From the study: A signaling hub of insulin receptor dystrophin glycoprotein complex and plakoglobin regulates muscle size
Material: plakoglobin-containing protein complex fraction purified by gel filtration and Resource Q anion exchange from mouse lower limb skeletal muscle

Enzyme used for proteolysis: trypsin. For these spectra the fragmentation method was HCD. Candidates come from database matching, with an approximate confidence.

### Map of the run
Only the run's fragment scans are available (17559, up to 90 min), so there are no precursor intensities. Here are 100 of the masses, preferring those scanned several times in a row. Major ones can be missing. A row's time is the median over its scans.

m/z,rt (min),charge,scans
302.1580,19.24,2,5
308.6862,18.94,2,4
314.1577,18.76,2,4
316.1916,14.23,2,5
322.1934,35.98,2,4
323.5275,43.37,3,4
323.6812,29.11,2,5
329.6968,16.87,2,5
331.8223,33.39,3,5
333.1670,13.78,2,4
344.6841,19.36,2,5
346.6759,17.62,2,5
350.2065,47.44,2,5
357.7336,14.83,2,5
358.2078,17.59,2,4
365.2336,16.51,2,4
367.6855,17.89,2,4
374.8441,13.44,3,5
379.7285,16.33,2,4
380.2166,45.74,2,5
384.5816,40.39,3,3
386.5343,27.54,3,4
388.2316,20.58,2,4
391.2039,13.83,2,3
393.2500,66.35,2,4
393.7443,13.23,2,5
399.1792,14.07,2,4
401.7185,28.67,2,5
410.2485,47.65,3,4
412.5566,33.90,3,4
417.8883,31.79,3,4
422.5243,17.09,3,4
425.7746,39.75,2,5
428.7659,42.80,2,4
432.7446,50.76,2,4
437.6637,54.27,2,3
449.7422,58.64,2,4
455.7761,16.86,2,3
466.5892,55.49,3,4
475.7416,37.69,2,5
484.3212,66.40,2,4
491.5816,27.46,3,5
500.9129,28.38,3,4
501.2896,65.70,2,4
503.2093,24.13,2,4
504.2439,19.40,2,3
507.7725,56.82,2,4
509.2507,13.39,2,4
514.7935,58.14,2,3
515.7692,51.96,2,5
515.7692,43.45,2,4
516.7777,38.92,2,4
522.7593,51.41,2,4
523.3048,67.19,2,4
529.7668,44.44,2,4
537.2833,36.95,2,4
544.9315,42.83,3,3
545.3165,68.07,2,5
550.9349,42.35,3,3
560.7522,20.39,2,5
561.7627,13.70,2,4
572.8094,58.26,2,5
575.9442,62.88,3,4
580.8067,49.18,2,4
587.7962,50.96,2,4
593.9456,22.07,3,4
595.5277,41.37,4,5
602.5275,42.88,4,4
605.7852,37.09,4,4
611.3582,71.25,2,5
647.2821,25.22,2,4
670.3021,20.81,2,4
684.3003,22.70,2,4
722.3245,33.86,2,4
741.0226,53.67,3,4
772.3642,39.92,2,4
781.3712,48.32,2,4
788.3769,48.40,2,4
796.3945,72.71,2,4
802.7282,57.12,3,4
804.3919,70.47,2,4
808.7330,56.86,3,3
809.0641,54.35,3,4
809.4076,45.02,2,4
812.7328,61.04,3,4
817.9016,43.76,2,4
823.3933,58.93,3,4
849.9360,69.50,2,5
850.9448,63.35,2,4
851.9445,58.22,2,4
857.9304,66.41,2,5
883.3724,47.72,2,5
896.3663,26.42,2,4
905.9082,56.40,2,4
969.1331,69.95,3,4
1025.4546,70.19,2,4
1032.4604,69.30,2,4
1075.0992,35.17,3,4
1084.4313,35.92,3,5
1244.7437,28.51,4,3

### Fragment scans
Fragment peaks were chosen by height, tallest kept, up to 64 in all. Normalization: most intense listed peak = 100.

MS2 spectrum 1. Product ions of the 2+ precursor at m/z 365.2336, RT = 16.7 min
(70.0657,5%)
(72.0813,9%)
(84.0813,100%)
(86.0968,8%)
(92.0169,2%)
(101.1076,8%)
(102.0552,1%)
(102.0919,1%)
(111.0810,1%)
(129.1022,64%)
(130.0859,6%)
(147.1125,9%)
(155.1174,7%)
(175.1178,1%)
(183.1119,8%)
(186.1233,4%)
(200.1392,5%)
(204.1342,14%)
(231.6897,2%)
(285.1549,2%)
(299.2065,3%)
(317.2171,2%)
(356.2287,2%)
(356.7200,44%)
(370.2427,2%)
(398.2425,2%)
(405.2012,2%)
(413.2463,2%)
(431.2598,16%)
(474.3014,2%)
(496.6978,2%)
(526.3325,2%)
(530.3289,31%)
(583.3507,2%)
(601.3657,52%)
Likeliest peptide: KAVGGLGK (prob. 0.99)
Peak labels:
m/z 147.1125: y1+
m/z 204.1342: y2+
m/z 317.2171: y3+
m/z 431.2598: y5+
m/z 530.3289: y6+
m/z 601.3657: y7+
m/z 200.1392: b2+
m/z 299.2065: b3+
m/z 356.2287: b4+
m/z 413.2463: b5+
m/z 526.3325: b6+
m/z 583.3507: b7+
m/z 129.1022: y1-H2O+
m/z 130.0859: y1-NH3+
m/z 186.1233: y2-H2O+
m/z 183.1119: b2-NH3+
m/z 101.1076: a1+
m/z 356.7200: prec-NH3++
m/z 285.1549: internal-AVGG
m/z 72.0813: imm(V)
m/z 84.0813: imm(K-NH3)
m/z 86.0968: imm(L/I)

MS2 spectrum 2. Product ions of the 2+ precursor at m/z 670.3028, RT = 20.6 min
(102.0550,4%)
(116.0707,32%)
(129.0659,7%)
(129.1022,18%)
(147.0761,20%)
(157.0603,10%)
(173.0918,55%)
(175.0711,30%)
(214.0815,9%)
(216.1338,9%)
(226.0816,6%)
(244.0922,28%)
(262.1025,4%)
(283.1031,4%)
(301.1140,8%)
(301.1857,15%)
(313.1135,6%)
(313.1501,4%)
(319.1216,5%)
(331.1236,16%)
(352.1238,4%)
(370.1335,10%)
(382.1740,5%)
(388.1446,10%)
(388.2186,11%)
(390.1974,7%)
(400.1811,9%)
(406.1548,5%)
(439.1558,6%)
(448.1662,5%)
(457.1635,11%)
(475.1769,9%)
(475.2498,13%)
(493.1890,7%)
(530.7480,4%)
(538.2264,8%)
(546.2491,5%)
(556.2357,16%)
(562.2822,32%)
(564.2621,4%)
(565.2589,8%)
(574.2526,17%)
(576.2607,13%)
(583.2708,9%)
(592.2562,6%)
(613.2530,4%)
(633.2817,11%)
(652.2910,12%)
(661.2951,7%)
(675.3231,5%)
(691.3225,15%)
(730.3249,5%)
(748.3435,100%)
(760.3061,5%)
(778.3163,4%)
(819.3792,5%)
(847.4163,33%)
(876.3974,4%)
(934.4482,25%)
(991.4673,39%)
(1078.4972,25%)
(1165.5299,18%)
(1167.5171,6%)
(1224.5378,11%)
Likeliest peptide: SSSSGSVGESSSKGP (prob. 0.99)
Peak labels:
m/z 116.0707: y1+
m/z 173.0918: y2+
m/z 301.1857: y3+
m/z 388.2186: y4+
m/z 475.2498: y5+
m/z 562.2822: y6+
m/z 691.3225: y7+
m/z 748.3435: y8+
m/z 847.4163: y9+
m/z 934.4482: y10+
m/z 991.4673: y11+
m/z 1078.4972: y12+
m/z 1165.5299: y13+
m/z 583.2708: y13++
m/z 175.0711: b2+
m/z 262.1025: b3+
m/z 406.1548: b5+
m/z 493.1890: b6+
m/z 592.2562: b7+
m/z 778.3163: b9+
m/z 1167.5171: b13+
m/z 1224.5378: b14+
m/z 730.3249: y8-H2O+
m/z 530.7480: y12-H2O++
m/z 157.0603: b2-H2O+
m/z 244.0922: b3-H2O+
m/z 331.1236: b4-H2O+
m/z 388.1446: b5-H2O+
m/z 475.1769: b6-H2O+
m/z 574.2526: b7-H2O+
m/z 760.3061: b9-H2O+
m/z 147.0761: a2+
m/z 564.2621: a7+
m/z 661.2951: prec-H2O++
m/z 216.1338: internal-SK
m/z 319.1216: internal-SSSG
m/z 390.1974: internal-SSSK
m/z 102.0550: imm(E)

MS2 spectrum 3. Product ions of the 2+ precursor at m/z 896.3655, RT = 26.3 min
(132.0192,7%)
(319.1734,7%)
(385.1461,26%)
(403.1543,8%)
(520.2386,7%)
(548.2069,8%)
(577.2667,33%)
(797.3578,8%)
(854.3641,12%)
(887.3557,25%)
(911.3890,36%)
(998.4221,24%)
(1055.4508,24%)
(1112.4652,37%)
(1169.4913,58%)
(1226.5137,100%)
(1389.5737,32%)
Likeliest peptide: GGSGGSYGGGGSGGGYGGGSGSR (prob. 0.99)
Peak labels:
m/z 319.1734: y3+
m/z 520.2386: y6+
m/z 577.2667: y7+
m/z 797.3578: y9+
m/z 854.3641: y10+
m/z 911.3890: y11+
m/z 998.4221: y12+
m/z 1055.4508: y13+
m/z 1112.4652: y14+
m/z 1169.4913: y15+
m/z 1226.5137: y16+
m/z 1389.5737: y17+
m/z 403.1543: b6+
m/z 385.1461: b6-H2O+
m/z 548.2069: b7-H2O+
m/z 887.3557: prec-H2O++

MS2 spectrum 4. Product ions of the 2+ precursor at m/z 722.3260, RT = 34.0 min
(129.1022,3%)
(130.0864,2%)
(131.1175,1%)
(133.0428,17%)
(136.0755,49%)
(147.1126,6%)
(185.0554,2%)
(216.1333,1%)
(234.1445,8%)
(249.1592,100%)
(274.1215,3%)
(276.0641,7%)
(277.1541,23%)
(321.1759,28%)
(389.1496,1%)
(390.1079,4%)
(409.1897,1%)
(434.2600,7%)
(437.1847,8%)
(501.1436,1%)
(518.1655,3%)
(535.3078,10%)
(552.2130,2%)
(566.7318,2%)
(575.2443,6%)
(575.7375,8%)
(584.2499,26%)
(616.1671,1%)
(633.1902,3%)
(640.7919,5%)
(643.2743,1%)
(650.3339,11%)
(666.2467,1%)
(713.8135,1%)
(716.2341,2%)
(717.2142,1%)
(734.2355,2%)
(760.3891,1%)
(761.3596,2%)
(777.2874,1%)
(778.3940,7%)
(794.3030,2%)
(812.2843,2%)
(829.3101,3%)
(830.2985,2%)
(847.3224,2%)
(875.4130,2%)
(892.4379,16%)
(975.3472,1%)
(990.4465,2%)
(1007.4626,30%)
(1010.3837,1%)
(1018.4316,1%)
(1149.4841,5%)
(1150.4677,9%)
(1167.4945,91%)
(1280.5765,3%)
Likeliest peptide: YIC[Carbamidomethyl]DNQDTISSK (prob. 0.99)
Peak labels:
m/z 147.1126: y1+
m/z 234.1445: y2+
m/z 321.1759: y3+
m/z 434.2600: y4+
m/z 535.3078: y5+
m/z 650.3339: y6+
m/z 778.3940: y7+
m/z 892.4379: y8+
m/z 1007.4626: y9+
m/z 1167.4945: y10+
m/z 584.2499: y10++
m/z 1280.5765: y11+
m/z 640.7919: y11++
m/z 277.1541: b2+
m/z 437.1847: b3+
m/z 552.2130: b4+
m/z 1010.3837: b8+
m/z 129.1022: y1-H2O+
m/z 130.0864: y1-NH3+
m/z 216.1333: y2-H2O+
m/z 760.3891: y7-H2O+
m/z 761.3596: y7-NH3+
m/z 875.4130: y8-NH3+
m/z 1149.4841: y10-H2O+
m/z 1150.4677: y10-NH3+
m/z 575.2443: y10-H2O++
m/z 575.7375: y10-NH3++
m/z 777.2874: b6-NH3+
m/z 249.1592: a2+
m/z 409.1897: a3+
m/z 713.8135: prec-NH3++
m/z 274.1215: internal-IC[Carbamidomethyl]
m/z 276.0641: internal-C[Carbamidomethyl]D
m/z 389.1496: internal-IC[Carbamidomethyl]D
m/z 390.1079: internal-C[Carbamidomethyl]DN
m/z 518.1655: internal-C[Carbamidomethyl]DNQ
m/z 133.0428: imm(C(cam))
m/z 136.0755: imm(Y)

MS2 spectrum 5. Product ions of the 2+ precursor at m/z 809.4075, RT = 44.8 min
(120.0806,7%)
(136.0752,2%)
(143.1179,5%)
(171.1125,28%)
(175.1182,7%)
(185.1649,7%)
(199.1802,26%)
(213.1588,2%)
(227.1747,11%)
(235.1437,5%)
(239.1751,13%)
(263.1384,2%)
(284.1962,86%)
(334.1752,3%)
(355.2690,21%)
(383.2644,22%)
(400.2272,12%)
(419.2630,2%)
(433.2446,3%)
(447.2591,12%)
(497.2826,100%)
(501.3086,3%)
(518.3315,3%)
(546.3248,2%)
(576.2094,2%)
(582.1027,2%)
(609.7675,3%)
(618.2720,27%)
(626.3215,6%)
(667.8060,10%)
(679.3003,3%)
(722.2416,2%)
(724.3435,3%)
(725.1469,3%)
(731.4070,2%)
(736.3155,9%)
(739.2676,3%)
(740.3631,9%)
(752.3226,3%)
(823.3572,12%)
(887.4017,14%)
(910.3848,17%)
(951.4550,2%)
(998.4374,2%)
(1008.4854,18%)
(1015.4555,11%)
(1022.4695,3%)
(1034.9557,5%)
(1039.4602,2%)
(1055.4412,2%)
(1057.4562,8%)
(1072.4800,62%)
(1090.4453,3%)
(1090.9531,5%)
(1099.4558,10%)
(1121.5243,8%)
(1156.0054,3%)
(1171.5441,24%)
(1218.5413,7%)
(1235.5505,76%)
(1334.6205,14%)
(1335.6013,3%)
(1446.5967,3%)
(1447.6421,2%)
Likeliest peptide: VALVYGQM[Oxidation]NEPPGAR (prob. 0.99)
Peak labels:
m/z 175.1182: y1+
m/z 400.2272: y4+
m/z 497.2826: y5+
m/z 626.3215: y6+
m/z 740.3631: y7+
m/z 887.4017: y8+
m/z 1015.4555: y9+
m/z 1072.4800: y10+
m/z 1235.5505: y11+
m/z 618.2720: y11++
m/z 1334.6205: y12+
m/z 667.8060: y12++
m/z 724.3435: y13++
m/z 171.1125: b2+
m/z 284.1962: b3+
m/z 383.2644: b4+
m/z 546.3248: b5+
m/z 731.4070: b7+
m/z 1121.5243: b10+
m/z 951.4550: y9-CH4SO+
m/z 998.4374: y9-NH3+
m/z 1008.4854: y10-CH4SO+
m/z 1055.4412: y10-NH3+
m/z 1171.5441: y11-CH4SO+
m/z 609.7675: y11-NH3++
m/z 143.1179: a2+
m/z 355.2690: a4+
m/z 518.3315: a5+
m/z 185.1649: internal-LV-CO
m/z 213.1588: internal-LV
m/z 235.1437: internal-VY-CO
m/z 263.1384: internal-VY
m/z 433.2446: internal-LVYG
m/z 447.2591: internal-ALVY
m/z 136.0752: imm(Y)

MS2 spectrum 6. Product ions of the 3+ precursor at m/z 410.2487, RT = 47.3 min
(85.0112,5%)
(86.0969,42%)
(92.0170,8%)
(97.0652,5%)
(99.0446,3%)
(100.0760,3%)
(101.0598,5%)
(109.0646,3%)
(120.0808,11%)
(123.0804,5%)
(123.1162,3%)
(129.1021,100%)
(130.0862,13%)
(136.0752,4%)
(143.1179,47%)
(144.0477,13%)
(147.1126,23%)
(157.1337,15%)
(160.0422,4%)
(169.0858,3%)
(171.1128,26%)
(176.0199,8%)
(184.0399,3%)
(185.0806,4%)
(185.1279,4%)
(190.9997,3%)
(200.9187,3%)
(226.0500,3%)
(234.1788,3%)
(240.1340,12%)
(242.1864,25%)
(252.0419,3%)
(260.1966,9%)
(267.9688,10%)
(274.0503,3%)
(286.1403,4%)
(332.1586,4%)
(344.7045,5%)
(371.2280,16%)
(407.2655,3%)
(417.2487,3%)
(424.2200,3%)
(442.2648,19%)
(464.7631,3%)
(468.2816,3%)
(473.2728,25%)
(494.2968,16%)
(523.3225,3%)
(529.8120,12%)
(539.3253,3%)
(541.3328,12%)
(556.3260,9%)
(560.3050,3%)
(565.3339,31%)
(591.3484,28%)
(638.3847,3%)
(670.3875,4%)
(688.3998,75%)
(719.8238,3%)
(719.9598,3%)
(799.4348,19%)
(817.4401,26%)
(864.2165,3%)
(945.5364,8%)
Likeliest peptide: VALKEPPSFIK (prob. 0.99)
Peak labels:
m/z 147.1126: y1+
m/z 260.1966: y2+
m/z 407.2655: y3+
m/z 494.2968: y4+
m/z 591.3484: y5+
m/z 688.3998: y6+
m/z 344.7045: y6++
m/z 817.4401: y7+
m/z 945.5364: y8+
m/z 473.2728: y8++
m/z 529.8120: y9++
m/z 565.3339: y10++
m/z 171.1128: b2+
m/z 541.3328: b5+
m/z 638.3847: b6+
m/z 129.1021: y1-H2O+
m/z 130.0862: y1-NH3+
m/z 242.1864: y2-H2O+
m/z 670.3875: y6-H2O+
m/z 799.4348: y7-H2O+
m/z 464.7631: y8-NH3++
m/z 556.3260: y10-H2O++
m/z 523.3225: b5-H2O+
m/z 143.1179: a2+
m/z 157.1337: internal-AL-CO
m/z 185.1279: internal-AL
m/z 332.1586: internal-PSF
m/z 371.2280: internal-LKE
m/z 442.2648: internal-ALKE
m/z 468.2816: internal-LKEP
m/z 86.0969: imm(L/I)
m/z 120.0808: imm(F)

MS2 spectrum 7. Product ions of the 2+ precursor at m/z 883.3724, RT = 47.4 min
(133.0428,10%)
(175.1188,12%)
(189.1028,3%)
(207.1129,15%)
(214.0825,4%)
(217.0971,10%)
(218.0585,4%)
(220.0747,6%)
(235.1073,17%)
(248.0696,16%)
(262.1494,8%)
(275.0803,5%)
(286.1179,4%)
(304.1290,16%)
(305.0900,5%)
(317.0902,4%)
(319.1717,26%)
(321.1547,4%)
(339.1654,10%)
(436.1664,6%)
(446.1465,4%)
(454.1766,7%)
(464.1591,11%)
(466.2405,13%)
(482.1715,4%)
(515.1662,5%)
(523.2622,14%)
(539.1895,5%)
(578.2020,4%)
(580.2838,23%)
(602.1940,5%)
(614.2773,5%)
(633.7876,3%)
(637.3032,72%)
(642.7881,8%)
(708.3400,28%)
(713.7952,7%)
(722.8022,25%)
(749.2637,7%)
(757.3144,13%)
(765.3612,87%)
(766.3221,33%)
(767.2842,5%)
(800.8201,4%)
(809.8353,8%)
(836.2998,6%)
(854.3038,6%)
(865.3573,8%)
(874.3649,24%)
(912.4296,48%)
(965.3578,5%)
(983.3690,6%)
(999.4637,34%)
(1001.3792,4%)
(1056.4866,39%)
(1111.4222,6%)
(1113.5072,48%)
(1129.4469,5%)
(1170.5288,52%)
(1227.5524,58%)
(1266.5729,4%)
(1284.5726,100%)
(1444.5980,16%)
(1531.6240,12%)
Likeliest peptide: FSSC[Carbamidomethyl]GGGGGSFGAGGGFGSR (prob. 0.99)
Peak labels:
m/z 175.1188: y1+
m/z 262.1494: y2+
m/z 319.1717: y3+
m/z 466.2405: y4+
m/z 523.2622: y5+
m/z 580.2838: y6+
m/z 637.3032: y7+
m/z 708.3400: y8+
m/z 765.3612: y9+
m/z 912.4296: y10+
m/z 999.4637: y11+
m/z 1056.4866: y12+
m/z 1113.5072: y13+
m/z 1170.5288: y14+
m/z 1227.5524: y15+
m/z 614.2773: y15++
m/z 1284.5726: y16+
m/z 642.7881: y16++
m/z 1444.5980: y17+
m/z 722.8022: y17++
m/z 1531.6240: y18+
m/z 766.3221: y18++
m/z 809.8353: y19++
m/z 235.1073: b2+
m/z 482.1715: b4+
m/z 539.1895: b5+
m/z 767.2842: b9+
m/z 854.3038: b10+
m/z 1001.3792: b11+
m/z 1129.4469: b13+
m/z 1266.5729: y16-H2O+
m/z 633.7876: y16-H2O++
m/z 713.7952: y17-H2O++
m/z 757.3144: y18-H2O++
m/z 800.8201: y19-H2O++
m/z 217.0971: b2-H2O+
m/z 304.1290: b3-H2O+
m/z 464.1591: b4-H2O+
m/z 578.2020: b6-H2O+
m/z 749.2637: b9-H2O+
m/z 836.2998: b10-H2O+
m/z 983.3690: b11-H2O+
m/z 1111.4222: b13-H2O+
m/z 207.1129: a2+
m/z 454.1766: a4+
m/z 874.3649: prec-H2O++
m/z 218.0585: internal-C[Carbamidomethyl]G
m/z 220.0747: internal-SC[Carbamidomethyl]-CO
m/z 248.0696: internal-SC[Carbamidomethyl]
m/z 275.0803: internal-C[Carbamidomethyl]GG
m/z 305.0900: internal-SC[Carbamidomethyl]G
m/z 133.0428: imm(C(cam))

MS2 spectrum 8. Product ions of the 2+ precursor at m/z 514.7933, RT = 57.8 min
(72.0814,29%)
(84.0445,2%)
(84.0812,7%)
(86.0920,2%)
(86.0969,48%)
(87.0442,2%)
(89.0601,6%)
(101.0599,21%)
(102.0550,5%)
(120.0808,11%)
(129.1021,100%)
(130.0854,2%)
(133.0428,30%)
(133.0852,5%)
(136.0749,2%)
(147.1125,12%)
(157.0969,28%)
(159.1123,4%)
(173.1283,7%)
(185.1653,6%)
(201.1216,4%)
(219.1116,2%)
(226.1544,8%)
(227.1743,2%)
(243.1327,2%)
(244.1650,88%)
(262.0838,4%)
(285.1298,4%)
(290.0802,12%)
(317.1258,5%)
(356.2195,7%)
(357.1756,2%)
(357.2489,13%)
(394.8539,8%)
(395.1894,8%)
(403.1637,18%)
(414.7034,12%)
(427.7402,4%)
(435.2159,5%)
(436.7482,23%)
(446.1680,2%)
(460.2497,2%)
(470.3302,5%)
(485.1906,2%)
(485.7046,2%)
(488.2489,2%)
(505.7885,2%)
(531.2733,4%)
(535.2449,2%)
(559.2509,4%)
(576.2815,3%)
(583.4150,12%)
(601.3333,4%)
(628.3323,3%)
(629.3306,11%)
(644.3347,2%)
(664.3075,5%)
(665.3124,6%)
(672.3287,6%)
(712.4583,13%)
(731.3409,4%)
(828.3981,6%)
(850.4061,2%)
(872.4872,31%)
Likeliest peptide: GVC[Carbamidomethyl]ELLIPK (prob. 0.99)
Peak labels:
m/z 147.1125: y1+
m/z 244.1650: y2+
m/z 357.2489: y3+
m/z 470.3302: y4+
m/z 583.4150: y5+
m/z 712.4583: y6+
m/z 872.4872: y7+
m/z 436.7482: y7++
m/z 157.0969: b2+
m/z 317.1258: b3+
m/z 446.1680: b4+
m/z 559.2509: b5+
m/z 672.3287: b6+
m/z 130.0854: y1-NH3+
m/z 226.1544: y2-H2O+
m/z 427.7402: y7-H2O++
m/z 129.1021: a2+
m/z 505.7885: prec-H2O++
m/z 227.1743: internal-LL
m/z 243.1327: internal-EL
m/z 262.0838: internal-C[Carbamidomethyl]E-CO
m/z 290.0802: internal-C[Carbamidomethyl]E
m/z 356.2195: internal-ELL
m/z 403.1637: internal-C[Carbamidomethyl]EL
m/z 72.0814: imm(V)
m/z 84.0445: imm(E-H2O)
m/z 84.0812: imm(K-NH3)
m/z 86.0969: imm(L/I)
m/z 102.0550: imm(E)
m/z 133.0428: imm(C(cam))

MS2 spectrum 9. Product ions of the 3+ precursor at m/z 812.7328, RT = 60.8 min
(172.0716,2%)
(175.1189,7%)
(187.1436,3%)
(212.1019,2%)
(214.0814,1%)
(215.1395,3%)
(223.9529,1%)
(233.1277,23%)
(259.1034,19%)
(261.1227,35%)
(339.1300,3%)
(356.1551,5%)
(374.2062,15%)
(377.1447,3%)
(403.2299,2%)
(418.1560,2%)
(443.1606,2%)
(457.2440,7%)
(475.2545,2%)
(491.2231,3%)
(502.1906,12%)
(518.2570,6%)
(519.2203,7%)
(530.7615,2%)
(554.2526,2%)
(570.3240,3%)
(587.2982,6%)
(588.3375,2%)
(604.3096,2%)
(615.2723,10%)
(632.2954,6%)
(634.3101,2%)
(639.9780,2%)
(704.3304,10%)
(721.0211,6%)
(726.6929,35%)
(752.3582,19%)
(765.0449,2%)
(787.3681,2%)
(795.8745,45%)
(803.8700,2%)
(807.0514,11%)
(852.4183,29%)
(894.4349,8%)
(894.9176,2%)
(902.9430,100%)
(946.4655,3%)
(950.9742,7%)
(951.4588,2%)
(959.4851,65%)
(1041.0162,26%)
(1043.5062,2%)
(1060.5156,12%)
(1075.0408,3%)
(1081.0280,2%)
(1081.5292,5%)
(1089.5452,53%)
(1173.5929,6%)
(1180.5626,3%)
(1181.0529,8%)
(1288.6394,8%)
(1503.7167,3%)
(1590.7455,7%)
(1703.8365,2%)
Likeliest peptide: SGNPYITLSSQDINNKWDT[Formyl]VR (prob. 0.90)
Peak labels:
m/z 175.1189: y1+
m/z 403.2299: y3+
m/z 518.2570: y4+
m/z 704.3304: y5+
m/z 946.4655: y7+
m/z 1060.5156: y8+
m/z 530.7615: y8++
m/z 1173.5929: y9+
m/z 587.2982: y9++
m/z 1288.6394: y10+
m/z 1503.7167: y12+
m/z 752.3582: y12++
m/z 1590.7455: y13+
m/z 795.8745: y13++
m/z 1703.8365: y14+
m/z 852.4183: y14++
m/z 902.9430: y15++
m/z 959.4851: y16++
m/z 1041.0162: y17++
m/z 1089.5452: y18++
m/z 726.6929: y18+++
m/z 259.1034: b3+
m/z 356.1551: b4+
m/z 519.2203: b5+
m/z 632.2954: b6+
m/z 787.3681: y13-NH3++
m/z 894.4349: y15-NH3++
m/z 1081.0280: y18-NH3++
m/z 339.1300: b4-NH3+
m/z 502.1906: b5-NH3+
m/z 615.2723: b6-NH3+
m/z 950.9742: b17-H2O++
m/z 951.4588: b17-NH3++
m/z 491.2231: a5+
m/z 604.3096: a6+
m/z 807.0514: prec-NH3+++
m/z 172.0716: internal-GN
m/z 187.1436: internal-IT-CO
m/z 212.1019: internal-NP
m/z 215.1395: internal-IT
m/z 233.1277: internal-PY-CO
m/z 261.1227: internal-PY
m/z 374.2062: internal-PYI
m/z 418.1560: internal-SSQD
m/z 475.2545: internal-PYIT
m/z 588.3375: internal-PYITL
m/z 1081.5292: y18-NH3++ isotope

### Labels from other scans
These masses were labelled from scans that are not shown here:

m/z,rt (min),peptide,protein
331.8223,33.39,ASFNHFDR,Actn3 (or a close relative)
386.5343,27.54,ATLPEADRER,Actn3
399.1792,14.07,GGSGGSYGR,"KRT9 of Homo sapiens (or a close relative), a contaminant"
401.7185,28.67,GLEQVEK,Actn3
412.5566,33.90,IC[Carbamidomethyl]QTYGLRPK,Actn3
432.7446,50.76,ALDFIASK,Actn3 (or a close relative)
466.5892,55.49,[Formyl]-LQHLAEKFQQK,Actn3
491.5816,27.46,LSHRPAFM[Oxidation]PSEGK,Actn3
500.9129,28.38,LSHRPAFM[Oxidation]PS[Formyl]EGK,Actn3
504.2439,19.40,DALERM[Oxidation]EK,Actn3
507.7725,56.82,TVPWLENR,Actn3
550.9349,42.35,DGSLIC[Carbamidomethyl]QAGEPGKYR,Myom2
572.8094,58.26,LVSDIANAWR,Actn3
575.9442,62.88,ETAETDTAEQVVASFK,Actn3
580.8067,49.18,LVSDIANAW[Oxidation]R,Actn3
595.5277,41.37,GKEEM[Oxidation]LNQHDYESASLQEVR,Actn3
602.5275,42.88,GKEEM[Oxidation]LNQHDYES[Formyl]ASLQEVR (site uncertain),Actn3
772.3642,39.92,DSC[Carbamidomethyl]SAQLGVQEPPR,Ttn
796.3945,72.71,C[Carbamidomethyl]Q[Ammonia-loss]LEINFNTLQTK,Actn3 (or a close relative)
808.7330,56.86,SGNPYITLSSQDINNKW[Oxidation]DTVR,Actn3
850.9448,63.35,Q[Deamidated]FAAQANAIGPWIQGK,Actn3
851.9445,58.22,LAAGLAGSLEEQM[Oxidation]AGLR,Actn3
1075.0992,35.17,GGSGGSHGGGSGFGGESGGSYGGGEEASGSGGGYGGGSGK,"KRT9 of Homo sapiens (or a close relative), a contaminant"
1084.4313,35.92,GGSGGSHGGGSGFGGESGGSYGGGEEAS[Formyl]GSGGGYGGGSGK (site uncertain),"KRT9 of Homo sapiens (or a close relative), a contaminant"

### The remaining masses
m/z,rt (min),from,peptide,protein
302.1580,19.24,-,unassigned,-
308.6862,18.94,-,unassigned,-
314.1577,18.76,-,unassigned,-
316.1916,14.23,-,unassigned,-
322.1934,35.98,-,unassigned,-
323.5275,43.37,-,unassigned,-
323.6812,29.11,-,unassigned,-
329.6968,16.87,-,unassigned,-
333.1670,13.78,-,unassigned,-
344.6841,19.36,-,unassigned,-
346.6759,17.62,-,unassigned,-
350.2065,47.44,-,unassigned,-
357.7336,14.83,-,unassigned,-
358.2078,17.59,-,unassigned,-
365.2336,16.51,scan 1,KAVGGLGK,"DCD of Homo sapiens, a contaminant"
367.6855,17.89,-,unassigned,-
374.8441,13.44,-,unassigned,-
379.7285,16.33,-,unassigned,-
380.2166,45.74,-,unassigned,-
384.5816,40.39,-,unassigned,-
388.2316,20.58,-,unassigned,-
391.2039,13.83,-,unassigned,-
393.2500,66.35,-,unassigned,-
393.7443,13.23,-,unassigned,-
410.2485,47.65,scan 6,VALKEPPSFIK,Ttn
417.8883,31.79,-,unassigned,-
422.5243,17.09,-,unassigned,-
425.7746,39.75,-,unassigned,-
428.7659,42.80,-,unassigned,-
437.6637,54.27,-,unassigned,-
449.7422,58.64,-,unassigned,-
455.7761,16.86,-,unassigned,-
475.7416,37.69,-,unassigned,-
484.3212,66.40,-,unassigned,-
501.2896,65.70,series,"likely a PEG-type polymer or detergent, in a series with steps of C2H4O",-
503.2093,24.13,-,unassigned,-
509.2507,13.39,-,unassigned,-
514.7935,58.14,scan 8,GVC[Carbamidomethyl]ELLIPK,Myom2
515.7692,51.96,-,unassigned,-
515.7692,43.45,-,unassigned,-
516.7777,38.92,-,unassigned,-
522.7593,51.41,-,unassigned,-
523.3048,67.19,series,"likely a PEG-type polymer or detergent, in a series with steps of C2H4O",-
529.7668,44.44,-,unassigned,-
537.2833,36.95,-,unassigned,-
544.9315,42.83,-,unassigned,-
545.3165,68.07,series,"likely a PEG-type polymer or detergent, in a series with steps of C2H4O",-
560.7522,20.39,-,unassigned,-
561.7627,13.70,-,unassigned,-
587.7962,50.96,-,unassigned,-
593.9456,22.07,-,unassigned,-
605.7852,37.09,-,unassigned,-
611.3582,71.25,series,"likely a PEG-type polymer or detergent, in a series with steps of C2H4O",-
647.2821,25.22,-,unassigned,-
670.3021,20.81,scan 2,SSSSGSVGESSSKGP,"KRT10 of Homo sapiens (or a close relative), a contaminant"
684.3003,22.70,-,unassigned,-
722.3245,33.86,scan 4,YIC[Carbamidomethyl]DNQDTISSK,"ALB of Bos taurus, a contaminant"
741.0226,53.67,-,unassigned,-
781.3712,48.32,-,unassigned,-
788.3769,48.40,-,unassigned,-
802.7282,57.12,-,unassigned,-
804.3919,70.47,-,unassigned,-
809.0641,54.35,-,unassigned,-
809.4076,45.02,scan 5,VALVYGQM[Oxidation]NEPPGAR,Atp5f1b
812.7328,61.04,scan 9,SGNPYITLSSQDINNKWDT[Formyl]VR,Actn3
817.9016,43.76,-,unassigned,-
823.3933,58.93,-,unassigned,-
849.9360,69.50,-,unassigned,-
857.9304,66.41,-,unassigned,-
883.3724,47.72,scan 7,FSSC[Carbamidomethyl]GGGGGSFGAGGGFGSR,"KRT1 of Homo sapiens (or a close relative), a contaminant"
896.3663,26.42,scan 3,GGSGGSYGGGGSGGGYGGGSGSR,"KRT9 of Homo sapiens (or a close relative), a contaminant"
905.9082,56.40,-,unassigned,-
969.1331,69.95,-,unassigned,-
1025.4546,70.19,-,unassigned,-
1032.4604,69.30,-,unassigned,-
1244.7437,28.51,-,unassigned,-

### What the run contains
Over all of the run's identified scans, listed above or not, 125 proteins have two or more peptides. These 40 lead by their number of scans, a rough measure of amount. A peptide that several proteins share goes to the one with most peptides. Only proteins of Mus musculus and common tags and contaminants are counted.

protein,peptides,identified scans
"Alpha-actinin-3 (Actn3, O88990)",162,915
"Titin (Ttn, A2ASS6)",375,506
"Keratin, type II cytoskeletal 1 (KRT1, P04264, Homo sapiens), a common contaminant",65,169
"Myomesin 2 (Myom2, Q14BI5)",82,157
"Albumin (ALB, P02769, Bos taurus), a common contaminant",58,120
"Keratin, type I cytoskeletal 9 (KRT9, P35527, Homo sapiens), a common contaminant",41,106
"Myosin-binding protein C, slow-type (Mybpc1, A0A571BEN1)",58,99
"Myosin-binding protein C, fast-type (Mybpc2, Q5XKE0)",56,88
"Keratin, type II cytoskeletal 2 epidermal (KRT2, P35908, Homo sapiens), a common contaminant",51,82
"Keratin, type I cytoskeletal 10 (KRT10, P13645, Homo sapiens), a common contaminant",37,71
"Alpha-actinin-1 (Actn1, Q7TPR4)",31,57
"Alpha-actinin-2 (Actn2, Q9JI91)",30,53
"Filamin-C (Flnc, Q8VHX6)",48,51
"Actin, alpha skeletal muscle (Acta1, P68134)",26,50
"Tropomyosin alpha-1 chain (Tpm1, P58771)",29,48
"Keratin, type II cytoskeletal 5 (KRT5, P13647, Homo sapiens), a common contaminant",34,44
"Keratin, type I cytoskeletal 14 (KRT14, P02533, Homo sapiens), a common contaminant",30,44
"Hornerin (HRNR, Q86YZ3, Homo sapiens), a common contaminant",29,43
"Laminin subunit alpha-2 (Lama2, Q60675)",38,40
"Prelamin-A/C (Lmna, P48678)",34,40
"Plectin (Plec, Q9QXS1)",39,39
"Filamin-A (Flna, Q8BTM8)",37,39
"Glycogen phosphorylase, muscle form (Pygm, Q9WUB3)",31,39
"Kelch-like protein 40 (Klhl40, Q9D783)",20,36
"Myomesin-1 (Myom1, Q62234)",32,34
"Myosin-4 (Myh4, Q5SX39)",28,34
"Adenylyl cyclase-associated protein 2 (Cap2, Q9CYT6)",22,34
"ATP synthase F(1) complex catalytic subunit beta, mitochondrial (Atp5f1b, P56480)",18,33
"Trypsin (P00761, Sus scrofa), a common contaminant",8,31
"Kelch-like protein 41 (Klhl41, A2AUC9)",19,30
"Keratin, type II cytoskeletal 6A (KRT6A, P02538, Homo sapiens), a common contaminant",24,29
"Heat shock cognate 71 kDa protein (Hspa8, P63017)",22,29
"Desmoplakin (Dsp, E9Q557)",25,26
"Laminin subunit beta-1 (Lamb1, P02469)",23,26
"Alpha-actinin-4 (Actn4, P57780)",20,24
"Sarcoplasmic/endoplasmic reticulum calcium ATPase 1 (Atp2a1, Q8R429)",20,23
"Laminin subunit gamma-1 (Lamc1, P02468)",19,23
"Myosin-binding protein H (Mybph, P70402)",12,23
"Fructose-bisphosphate aldolase A (Aldoa, P05064)",17,20
"Histone-lysine N-methyltransferase Smyd1 (Smyd1, P97443)",14,20